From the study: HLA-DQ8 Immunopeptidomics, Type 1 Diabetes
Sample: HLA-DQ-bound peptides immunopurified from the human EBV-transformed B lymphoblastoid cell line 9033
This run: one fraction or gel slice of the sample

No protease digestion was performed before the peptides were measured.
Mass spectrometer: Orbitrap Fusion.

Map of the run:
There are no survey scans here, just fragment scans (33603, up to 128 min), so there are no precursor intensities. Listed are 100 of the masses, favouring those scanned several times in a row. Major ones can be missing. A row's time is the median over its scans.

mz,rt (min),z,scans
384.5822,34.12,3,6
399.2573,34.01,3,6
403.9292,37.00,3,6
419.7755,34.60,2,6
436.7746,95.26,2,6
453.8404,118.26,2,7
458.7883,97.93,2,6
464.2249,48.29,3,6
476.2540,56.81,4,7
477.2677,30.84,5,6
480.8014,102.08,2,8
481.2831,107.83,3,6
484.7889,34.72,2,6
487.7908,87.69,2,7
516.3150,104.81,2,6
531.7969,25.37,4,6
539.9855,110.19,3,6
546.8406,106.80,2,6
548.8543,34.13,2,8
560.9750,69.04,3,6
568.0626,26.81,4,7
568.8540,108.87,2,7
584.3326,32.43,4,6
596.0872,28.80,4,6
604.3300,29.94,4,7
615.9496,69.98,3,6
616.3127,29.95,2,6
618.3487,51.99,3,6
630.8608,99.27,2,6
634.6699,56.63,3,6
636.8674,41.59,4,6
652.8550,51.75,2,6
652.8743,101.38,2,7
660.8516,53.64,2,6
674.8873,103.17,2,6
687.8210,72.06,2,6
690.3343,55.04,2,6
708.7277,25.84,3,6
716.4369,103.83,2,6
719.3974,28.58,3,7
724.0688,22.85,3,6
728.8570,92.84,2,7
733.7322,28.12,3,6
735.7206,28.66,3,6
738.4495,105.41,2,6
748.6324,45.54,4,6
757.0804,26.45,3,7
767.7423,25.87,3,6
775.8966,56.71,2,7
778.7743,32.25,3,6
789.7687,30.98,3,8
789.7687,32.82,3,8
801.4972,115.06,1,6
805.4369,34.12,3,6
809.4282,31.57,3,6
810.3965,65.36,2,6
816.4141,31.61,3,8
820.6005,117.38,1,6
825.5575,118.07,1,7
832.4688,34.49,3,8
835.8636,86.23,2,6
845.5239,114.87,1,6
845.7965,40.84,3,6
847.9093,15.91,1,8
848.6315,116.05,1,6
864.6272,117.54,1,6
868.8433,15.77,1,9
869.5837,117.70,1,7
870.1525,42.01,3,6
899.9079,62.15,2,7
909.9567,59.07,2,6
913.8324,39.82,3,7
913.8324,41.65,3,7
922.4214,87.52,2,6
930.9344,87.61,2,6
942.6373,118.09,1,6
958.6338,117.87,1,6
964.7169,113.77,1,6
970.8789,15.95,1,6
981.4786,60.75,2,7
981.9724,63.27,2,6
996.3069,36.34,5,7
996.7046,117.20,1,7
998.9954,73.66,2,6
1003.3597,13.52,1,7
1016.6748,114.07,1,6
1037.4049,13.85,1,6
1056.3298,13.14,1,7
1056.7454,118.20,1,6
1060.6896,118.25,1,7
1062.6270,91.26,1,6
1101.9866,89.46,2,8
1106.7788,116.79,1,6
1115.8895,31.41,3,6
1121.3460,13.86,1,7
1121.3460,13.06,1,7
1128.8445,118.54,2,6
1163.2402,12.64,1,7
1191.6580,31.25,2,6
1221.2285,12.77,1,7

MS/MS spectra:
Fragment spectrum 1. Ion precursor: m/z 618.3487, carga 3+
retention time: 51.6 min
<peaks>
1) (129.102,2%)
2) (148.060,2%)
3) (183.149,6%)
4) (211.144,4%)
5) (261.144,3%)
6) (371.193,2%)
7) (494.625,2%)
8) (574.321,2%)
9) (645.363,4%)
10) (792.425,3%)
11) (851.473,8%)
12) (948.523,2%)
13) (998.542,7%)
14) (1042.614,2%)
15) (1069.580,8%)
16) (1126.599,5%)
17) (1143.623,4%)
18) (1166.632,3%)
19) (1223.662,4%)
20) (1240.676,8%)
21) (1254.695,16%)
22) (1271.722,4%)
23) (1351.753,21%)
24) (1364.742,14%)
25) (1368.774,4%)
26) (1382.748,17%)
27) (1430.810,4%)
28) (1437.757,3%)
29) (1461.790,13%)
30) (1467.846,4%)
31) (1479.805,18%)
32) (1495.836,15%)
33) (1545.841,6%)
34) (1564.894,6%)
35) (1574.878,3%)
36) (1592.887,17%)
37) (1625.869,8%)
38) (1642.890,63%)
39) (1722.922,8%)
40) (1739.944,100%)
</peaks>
Peptide call: IPPDQQRLIFAGKQLE
ID confidence: confident, 99%
Could also be: none found
Protein: Ubiquitin-ribosomal protein eL40 fusion protein (UBA52, P62987) (or a close relative)
Fragment ions: y1 148.06; y2 261.14; y5 574.32; y6 645.36; y7 792.43; y12 1430.81; y13 1545.84; y14 1642.89; y15 1739.94; b2 211.14; b8 948.52; b14 1592.89; y3-H2O 371.19; y14-NH3 1625.87; y15-NH3 1722.92; b14-H2O 1574.88; a2 183.15; a14 1564.89

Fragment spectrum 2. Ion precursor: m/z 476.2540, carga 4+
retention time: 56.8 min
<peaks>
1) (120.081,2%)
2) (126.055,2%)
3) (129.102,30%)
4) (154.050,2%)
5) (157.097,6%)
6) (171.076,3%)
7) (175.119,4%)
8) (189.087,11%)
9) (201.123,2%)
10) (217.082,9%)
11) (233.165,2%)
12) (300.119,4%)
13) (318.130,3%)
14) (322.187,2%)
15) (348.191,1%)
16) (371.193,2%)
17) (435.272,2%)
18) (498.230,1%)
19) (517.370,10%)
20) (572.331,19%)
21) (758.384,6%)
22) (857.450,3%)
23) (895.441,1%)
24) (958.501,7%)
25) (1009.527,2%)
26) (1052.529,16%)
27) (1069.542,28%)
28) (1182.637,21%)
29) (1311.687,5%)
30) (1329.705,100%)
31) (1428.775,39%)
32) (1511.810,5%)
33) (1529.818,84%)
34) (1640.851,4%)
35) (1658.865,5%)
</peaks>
Peptide call: GVSETVFLPREDHLFR
ID confidence: confident, 99%
Could also be: none found
Protein: HLA class II histocompatibility antigen, DR alpha chain (HLA-DRA, P01903)
Fragment ions: y1 175.12; y2 322.19; y3 435.27; y4 572.33; y9 1182.64; y10 1329.71; y11 1428.78; y12 1529.82; y13 1658.87; b2 157.10; y8-NH3 1052.53; y10-H2O 1311.69; y12-H2O 1511.81; y13-H2O 1640.85; a2 129.10; int SE-CO 189.09; int TV 201.12; int SE 217.08; int SET-H2O 300.12; int SET 318.13; int TVF 348.19; int PRED 498.23; imm. F 120.08

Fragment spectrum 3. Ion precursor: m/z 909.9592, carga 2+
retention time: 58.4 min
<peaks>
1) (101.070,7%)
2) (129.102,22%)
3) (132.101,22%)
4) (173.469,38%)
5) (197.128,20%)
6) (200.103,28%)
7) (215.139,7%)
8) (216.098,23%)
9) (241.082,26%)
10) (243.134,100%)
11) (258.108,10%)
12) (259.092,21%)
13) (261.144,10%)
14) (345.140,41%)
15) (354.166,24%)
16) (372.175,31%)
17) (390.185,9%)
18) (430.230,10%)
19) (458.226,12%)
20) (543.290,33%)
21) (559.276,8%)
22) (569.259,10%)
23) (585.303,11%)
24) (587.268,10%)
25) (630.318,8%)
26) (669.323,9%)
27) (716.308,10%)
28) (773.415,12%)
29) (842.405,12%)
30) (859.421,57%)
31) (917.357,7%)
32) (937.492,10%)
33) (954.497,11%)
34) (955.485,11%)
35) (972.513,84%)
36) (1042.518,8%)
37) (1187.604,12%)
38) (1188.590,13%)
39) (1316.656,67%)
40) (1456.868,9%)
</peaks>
Peptide call: AQKSQSTQISQELEEL
ID confidence: confident, 99%
Could also be: none found
Protein: Low affinity immunoglobulin epsilon Fc receptor (FCER2, P06734)
Fragment ions: y1 132.10; y2 261.14; y3 390.19; b2 200.10; b5 543.29; b6 630.32; b8 859.42; b9 972.51; b11 1187.60; b12 1316.66; y2-H2O 243.13; y3-H2O 372.18; b8-NH3 842.41; b9-H2O 954.50; b9-NH3 955.49; b10-NH3 1042.52; b11-H2O++ 585.30; int SQ 216.10; int EE-H2O 241.08; int QE 258.11; int EE 259.09; int SQE 345.14; int STQI 430.23; int ISQE 458.23; imm. Q 101.07

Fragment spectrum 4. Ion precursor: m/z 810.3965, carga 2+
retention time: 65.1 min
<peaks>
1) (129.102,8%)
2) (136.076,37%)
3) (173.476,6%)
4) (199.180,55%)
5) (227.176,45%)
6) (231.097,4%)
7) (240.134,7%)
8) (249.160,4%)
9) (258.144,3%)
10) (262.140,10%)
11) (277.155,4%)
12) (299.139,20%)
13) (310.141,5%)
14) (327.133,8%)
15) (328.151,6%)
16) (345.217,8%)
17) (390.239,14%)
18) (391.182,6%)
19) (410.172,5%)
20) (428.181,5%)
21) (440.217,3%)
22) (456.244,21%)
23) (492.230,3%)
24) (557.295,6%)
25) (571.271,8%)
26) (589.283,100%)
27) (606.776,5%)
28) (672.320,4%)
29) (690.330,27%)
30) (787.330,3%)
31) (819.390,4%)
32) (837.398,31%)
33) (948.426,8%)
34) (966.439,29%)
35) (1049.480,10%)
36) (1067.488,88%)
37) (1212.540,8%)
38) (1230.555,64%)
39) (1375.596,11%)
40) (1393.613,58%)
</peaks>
Peptide call: LLYYTEFTPTEKD
ID confidence: confident, 99%
Could also be: none found
Protein: Beta-2-microglobulin (B2M, P61769)
Fragment ions: y2 262.14; y3 391.18; y4 492.23; y5 589.28; y6 690.33; y7 837.40; y8 966.44; y9 1067.49; y10 1230.56; y11 1393.61; b2 227.18; b3 390.24; y5-H2O 571.27; y6-H2O 672.32; y7-H2O 819.39; y8-H2O 948.43; y9-H2O 1049.48; y10-H2O 1212.54; y10-H2O++ 606.78; y11-H2O 1375.60; a2 199.18; int TE 231.10; int EK-H2O 240.13; int LY-CO 249.16; int EK 258.14; int LY 277.16; int YY-CO 299.14; int PTE-H2O 310.14; int YY 327.13; int PTE 328.15; int YYT-H2O 410.17; int YYT 428.18; int LYY 440.22; int PTEK 456.24; imm. Y 136.08

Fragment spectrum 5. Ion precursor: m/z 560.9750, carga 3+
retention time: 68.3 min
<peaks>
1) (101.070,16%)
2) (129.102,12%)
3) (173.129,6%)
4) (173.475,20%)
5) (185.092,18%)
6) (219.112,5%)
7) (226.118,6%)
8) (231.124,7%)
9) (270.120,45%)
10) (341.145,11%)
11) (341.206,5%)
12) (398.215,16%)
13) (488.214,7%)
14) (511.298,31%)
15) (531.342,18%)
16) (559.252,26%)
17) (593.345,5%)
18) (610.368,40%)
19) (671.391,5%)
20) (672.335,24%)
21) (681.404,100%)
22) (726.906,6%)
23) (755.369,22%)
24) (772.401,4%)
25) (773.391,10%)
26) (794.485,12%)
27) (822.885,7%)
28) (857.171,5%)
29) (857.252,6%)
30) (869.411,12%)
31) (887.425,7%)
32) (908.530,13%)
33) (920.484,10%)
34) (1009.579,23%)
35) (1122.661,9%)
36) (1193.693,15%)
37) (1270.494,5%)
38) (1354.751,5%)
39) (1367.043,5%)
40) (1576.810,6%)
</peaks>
Peptide call: DPQFALTNIAVLKHN
ID confidence: confident, 98%
Could also be: none found
Protein: HLA class II histocompatibility antigen, DQ alpha 1 chain (HLA-DQA1, P01909)
Fragment ions: y2 270.12; y3 398.22; y4 511.30; y5 610.37; y6 681.40; y6++ 341.21; y7 794.49; y8 908.53; y9 1009.58; y10 1122.66; y11 1193.69; b3 341.15; b4 488.21; b5 559.25; b6 672.34; b8 887.43; y5-NH3 593.35; b7-H2O 755.37; b8-H2O 869.41; a2 185.09; int FA 219.11; int PQ 226.12; imm. Q 101.07

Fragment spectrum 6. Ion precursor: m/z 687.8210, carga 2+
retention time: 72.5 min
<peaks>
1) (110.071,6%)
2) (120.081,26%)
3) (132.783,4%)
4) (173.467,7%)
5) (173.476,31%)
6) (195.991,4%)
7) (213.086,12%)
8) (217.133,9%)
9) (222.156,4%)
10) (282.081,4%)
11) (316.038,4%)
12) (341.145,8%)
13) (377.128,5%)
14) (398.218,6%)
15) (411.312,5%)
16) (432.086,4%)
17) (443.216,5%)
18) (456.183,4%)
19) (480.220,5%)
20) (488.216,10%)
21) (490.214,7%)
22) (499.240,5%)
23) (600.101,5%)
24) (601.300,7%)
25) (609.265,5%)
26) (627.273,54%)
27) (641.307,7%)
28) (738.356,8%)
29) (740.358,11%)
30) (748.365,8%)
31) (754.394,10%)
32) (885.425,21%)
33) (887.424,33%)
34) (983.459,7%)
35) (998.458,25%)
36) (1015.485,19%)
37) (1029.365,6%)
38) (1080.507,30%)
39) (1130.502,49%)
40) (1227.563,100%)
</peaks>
Peptide call: FPDQFIHLGGDE
ID confidence: confident, 99%
Could also be: none found
Protein: Beta-hexosaminidase subunit beta (HEXB, P07686)
Fragment ions: y4 377.13; y5 490.21; y6 627.27; y7 740.36; y8 887.42; y9 1015.49; y10 1130.50; b4 488.22; b6 748.37; b7 885.43; b7++ 443.22; y6-H2O 609.27; y9-NH3 998.46; y9-H2O++ 499.24; a2 217.13; int PD 213.09; int PDQ 341.15; int FIH 398.22; int PDQFI 601.30; int PDQFIH 738.36; imm. H 110.07; imm. F 120.08

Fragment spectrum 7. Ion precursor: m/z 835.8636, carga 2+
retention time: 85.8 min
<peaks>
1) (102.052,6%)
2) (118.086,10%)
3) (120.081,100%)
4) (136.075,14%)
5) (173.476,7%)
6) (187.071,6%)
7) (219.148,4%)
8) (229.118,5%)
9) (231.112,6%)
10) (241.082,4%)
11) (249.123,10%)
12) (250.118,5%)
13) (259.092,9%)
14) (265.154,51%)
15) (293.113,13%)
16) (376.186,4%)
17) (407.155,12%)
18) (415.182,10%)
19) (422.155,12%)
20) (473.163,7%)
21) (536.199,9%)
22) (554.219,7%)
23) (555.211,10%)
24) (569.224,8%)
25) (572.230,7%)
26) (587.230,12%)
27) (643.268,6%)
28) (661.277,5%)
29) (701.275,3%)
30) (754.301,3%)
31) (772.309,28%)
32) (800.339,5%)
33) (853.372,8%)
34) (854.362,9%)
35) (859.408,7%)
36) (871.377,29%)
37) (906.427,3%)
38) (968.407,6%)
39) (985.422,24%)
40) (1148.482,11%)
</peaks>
Peptide call: ADIDGDGQVNYEEFV
ID confidence: confident, 99%
Could also be: none found
Protein: Calmodulin-1 (CALM1, P0DP23)
Fragment ions: y1 118.09; y2 265.15; y6 800.34; b2 187.07; b4 415.18; b6 587.23; b8 772.31; b9 871.38; b10 985.42; b11 1148.48; y3-H2O 376.19; b6-H2O 569.22; b8-H2O 754.30; b9-H2O 853.37; int DI 229.12; int EE-H2O 241.08; int EE 259.09; int YE 293.11; int NYE 407.16; int YEE 422.16; int NYEE 536.20; imm. F 120.08; imm. Y 136.08

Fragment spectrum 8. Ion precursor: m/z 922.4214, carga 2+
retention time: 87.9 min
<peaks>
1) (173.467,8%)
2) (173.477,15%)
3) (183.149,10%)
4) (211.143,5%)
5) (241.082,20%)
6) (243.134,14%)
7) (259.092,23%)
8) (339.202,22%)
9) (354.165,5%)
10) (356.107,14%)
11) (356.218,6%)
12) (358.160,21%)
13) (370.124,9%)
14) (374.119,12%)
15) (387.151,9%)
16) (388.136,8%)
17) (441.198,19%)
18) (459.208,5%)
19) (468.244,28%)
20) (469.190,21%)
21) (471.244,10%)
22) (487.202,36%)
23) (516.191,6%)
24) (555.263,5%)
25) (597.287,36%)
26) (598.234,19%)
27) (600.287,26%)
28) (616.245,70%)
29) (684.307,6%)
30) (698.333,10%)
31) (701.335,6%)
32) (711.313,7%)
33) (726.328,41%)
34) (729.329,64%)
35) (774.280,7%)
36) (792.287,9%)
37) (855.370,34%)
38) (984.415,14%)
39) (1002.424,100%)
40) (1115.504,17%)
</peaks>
Peptide call: EEDIEIIPIQEEEEE
ID confidence: confident, 99%
Could also be: none found
Protein: B-lymphocyte antigen CD20 (MS4A1, P11836)
Fragment ions: y6 792.29; y8 1002.42; y9 1115.50; b2 259.09; b3 374.12; b4 487.20; b5 616.25; b6 729.33; y3-H2O 388.14; y6-H2O 774.28; y8-H2O 984.42; b2-H2O 241.08; b3-H2O 356.11; b4-H2O 469.19; b5-H2O 598.23; b6-H2O 711.31; a4 459.21; a6 701.34; int IP-CO 183.15; int IP 211.14; int IE 243.13; int PIQ 339.20; int IEI 356.22; int EDI 358.16; int QEE 387.15; int PIQE 468.24; int DIEI 471.24; int QEEE 516.19; int PIQEE 597.29; int PIQEEE 726.33

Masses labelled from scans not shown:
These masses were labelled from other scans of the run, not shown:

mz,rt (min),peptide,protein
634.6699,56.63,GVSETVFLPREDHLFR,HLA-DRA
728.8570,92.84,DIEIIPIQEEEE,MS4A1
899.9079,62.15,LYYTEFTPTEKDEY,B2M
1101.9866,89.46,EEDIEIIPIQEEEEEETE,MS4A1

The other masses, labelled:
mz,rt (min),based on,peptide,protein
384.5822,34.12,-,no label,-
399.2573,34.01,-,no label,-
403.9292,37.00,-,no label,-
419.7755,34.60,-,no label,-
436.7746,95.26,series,"likely a PEG-type polymer or detergent, in a series with steps of C2H4O",-
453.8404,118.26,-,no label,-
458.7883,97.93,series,"likely a PEG-type polymer or detergent, in a series with steps of C2H4O",-
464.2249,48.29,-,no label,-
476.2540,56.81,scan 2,GVSETVFLPREDHLFR,HLA-DRA
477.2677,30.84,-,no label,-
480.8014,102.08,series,"likely a PEG-type polymer or detergent, in a series with steps of C2H4O",-
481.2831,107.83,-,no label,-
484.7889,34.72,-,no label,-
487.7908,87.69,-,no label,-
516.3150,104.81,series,"likely a PEG-type polymer or detergent, in a series with steps of C2H4O",-
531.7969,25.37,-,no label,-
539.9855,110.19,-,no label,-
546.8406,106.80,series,"likely a PEG-type polymer or detergent, in a series with steps of C2H4O",-
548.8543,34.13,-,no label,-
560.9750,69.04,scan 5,DPQFALTNIAVLKHN,HLA-DQA1
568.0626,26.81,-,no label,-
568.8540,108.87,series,"likely a PEG-type polymer or detergent, in a series with steps of C2H4O",-
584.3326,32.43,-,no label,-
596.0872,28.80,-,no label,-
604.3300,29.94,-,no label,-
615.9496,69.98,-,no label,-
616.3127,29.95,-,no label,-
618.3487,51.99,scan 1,IPPDQQRLIFAGKQLE,UBA52 (or a close relative)
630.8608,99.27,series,"likely a PEG-type polymer or detergent, in a series with steps of C2H4O",-
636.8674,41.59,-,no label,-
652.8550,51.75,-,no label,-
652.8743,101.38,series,"likely a PEG-type polymer or detergent, in a series with steps of C2H4O",-
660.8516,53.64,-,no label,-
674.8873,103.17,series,"likely a PEG-type polymer or detergent, in a series with steps of C2H4O",-
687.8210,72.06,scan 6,FPDQFIHLGGDE,HEXB
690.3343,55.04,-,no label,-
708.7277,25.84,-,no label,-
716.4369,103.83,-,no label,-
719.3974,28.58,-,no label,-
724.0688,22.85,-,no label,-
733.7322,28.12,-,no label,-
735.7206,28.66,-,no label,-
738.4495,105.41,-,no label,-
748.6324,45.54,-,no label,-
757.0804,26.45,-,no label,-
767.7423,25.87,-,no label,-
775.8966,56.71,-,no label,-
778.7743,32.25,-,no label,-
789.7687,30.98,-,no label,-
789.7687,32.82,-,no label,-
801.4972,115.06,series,"likely a PEG-type polymer or detergent, in a series with steps of C2H4O",-
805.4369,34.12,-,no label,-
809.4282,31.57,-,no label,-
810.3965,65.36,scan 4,LLYYTEFTPTEKD,B2M
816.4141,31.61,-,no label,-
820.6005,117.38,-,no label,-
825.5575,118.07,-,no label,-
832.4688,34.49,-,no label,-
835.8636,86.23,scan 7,ADIDGDGQVNYEEFV,CALM1
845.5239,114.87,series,"likely a PEG-type polymer or detergent, in a series with steps of C2H4O",-
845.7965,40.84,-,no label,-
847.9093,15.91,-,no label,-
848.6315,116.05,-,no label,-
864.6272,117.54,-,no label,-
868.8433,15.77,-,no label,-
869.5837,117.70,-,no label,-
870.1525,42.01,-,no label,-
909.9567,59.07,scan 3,AQKSQSTQISQELEEL,FCER2
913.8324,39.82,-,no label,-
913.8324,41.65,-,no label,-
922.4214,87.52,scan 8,EEDIEIIPIQEEEEE,MS4A1
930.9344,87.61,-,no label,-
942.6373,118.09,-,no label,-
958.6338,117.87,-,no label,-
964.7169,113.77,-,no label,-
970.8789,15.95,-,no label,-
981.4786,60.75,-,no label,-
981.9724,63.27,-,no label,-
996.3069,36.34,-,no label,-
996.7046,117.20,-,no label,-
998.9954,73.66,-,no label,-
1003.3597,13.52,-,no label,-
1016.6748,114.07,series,"likely a PEG-type polymer or detergent, in a series with steps of C2H4O",-
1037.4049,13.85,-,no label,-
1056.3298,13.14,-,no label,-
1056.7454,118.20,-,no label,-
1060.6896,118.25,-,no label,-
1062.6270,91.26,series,"likely a PEG-type polymer or detergent, in a series with steps of C2H4O",-
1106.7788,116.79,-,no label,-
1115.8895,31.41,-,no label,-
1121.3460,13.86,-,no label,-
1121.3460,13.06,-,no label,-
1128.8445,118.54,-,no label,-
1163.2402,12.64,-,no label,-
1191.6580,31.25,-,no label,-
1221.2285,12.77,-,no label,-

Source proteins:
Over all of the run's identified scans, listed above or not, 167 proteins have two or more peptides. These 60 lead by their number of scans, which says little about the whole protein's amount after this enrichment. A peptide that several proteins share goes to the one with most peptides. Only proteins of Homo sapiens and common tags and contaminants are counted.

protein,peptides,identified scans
"HLA class II histocompatibility antigen, DR alpha chain (HLA-DRA, P01903)",39,100
"HLA class I histocompatibility antigen, B alpha chain (HLA-B, P01889)",43,80
"Glyceraldehyde-3-phosphate dehydrogenase (GAPDH, P04406)",35,78
"HLA class II histocompatibility antigen, DP alpha 1 chain (HLA-DPA1, P20036)",21,63
"B-lymphocyte antigen CD20 (MS4A1, P11836)",29,57
"Actin, cytoplasmic 1 (ACTB, P60709)",29,52
"Transferrin receptor protein 1 (TFRC, P02786)",18,49
"Beta-2-microglobulin (B2M, P61769)",15,41
"Serglycin (SRGN, P10124)",18,37
"Legumain (LGMN, Q99538)",17,36
"Heat shock cognate 71 kDa protein (HSPA8, P11142)",21,34
"HLA class II histocompatibility antigen, DP beta 1 chain (HLA-DPB1, P04440)",18,32
"Pyruvate kinase PKM (PKM, P14618)",19,29
"Sortilin-related receptor (SORL1, Q92673)",14,27
"Amino acid transporter heavy chain SLC3A2 (SLC3A2, P08195)",17,25
"Lysosomal-associated transmembrane protein 5 (LAPTM5, Q13571)",9,25
"Lysosomal alpha-mannosidase (MAN2B1, O00754)",8,25
"Ubiquitin-ribosomal protein eL40 fusion protein (UBA52, P62987) (or a close relative)",12,23
"Bone marrow stromal antigen 2 (BST2, Q10589)",12,22
"Alpha-2-HS-glycoprotein (AHSG, P12763, Bos taurus), a common contaminant",10,21
"HLA class I histocompatibility antigen, A alpha chain (HLA-A, P04439)",13,20
"CD99 antigen (CD99, P14209)",10,20
"Low affinity immunoglobulin epsilon Fc receptor (FCER2, P06734)",15,19
"Cation-independent mannose-6-phosphate receptor (IGF2R, P11717)",9,19
"Tax1-binding protein 1 (TAX1BP1, Q86VP1)",11,17
"HLA class I histocompatibility antigen, C alpha chain (HLA-C, P10321)",10,17
"HLA class II histocompatibility antigen, DQ alpha 1 chain (HLA-DQA1, P01909)",7,17
"TNFAIP3-interacting protein 1 (TNIP1, Q15025)",9,15
"Intercellular adhesion molecule 1 (ICAM1, P05362)",7,15
"Alpha-1-antiproteinase (SERPINA1, P34955, Bos taurus), a common contaminant",8,14
"Cochlin (COCH, O43405)",7,14
"Tyrosine-protein phosphatase non-receptor type 23 (PTPN23, Q9H3S7)",5,14
"Profilin-1 (PFN1, P07737)",5,13
"Immunoglobulin G-binding protein A (spa, P38507, Staphylococcus aureus), a common contaminant",5,13
"Serotransferrin (TF, Q29443, Bos taurus), a common contaminant",8,12
"Integral membrane protein 2A (ITM2A, O43736)",6,11
"Ganglioside GM2 activator (GM2A, P17900)",6,11
"Ras-related protein Rab-1A (RAB1A, P62820) (or a close relative)",6,11
"Proline-rich transmembrane protein 3 (PRRT3, Q5FWE3)",6,11
"Ras-related protein R-Ras2 (RRAS2, P62070)",7,10
"Hemoglobin subunit alpha (HBA, P01966, Bos taurus), a common contaminant",6,10
"Interferon gamma receptor 2 (IFNGR2, P38484)",5,10
"CD44 antigen (CD44, P16070)",8,9
"Ras-related protein Rab-5C (RAB5C, P51148) (or a close relative)",6,9
"Procollagen-lysine,2-oxoglutarate 5-dioxygenase 1 (PLOD1, Q02809)",5,9
"Thymosin beta-4 (TMSB4X, P62328)",4,9
"Calcium-transporting ATPase type 2C member 1 (ATP2C1, P98194)",3,9
"Pro-cathepsin H (CTSH, P09668)",3,9
"Phosphoglycerate kinase 1 (PGK1, P00558)",7,8
"Cathepsin D (CTSD, P07339)",7,8
"E3 ubiquitin-protein ligase RNF213 (RNF213, Q63HN8)",6,8
"Plastin-2 (LCP1, P13796)",5,8
"B-cell receptor CD22 (CD22, P20273)",4,8
"Endoplasmic reticulum chaperone BiP (HSPA5, P11021)",6,7
"Syndecan-4 (SDC4, P31431)",5,7
"Apolipoprotein A-I (APOA1, P15497, Bos taurus), a common contaminant",5,7
"Rho GDP-dissociation inhibitor 2 (ARHGDIB, P52566)",4,7
"Cadherin-2 (CDH2, P19022)",4,7
"Disintegrin and metalloproteinase domain-containing protein 8 (ADAM8, P78325)",4,7
"NEDD4 family-interacting protein 2 (NDFIP2, Q9NV92)",3,7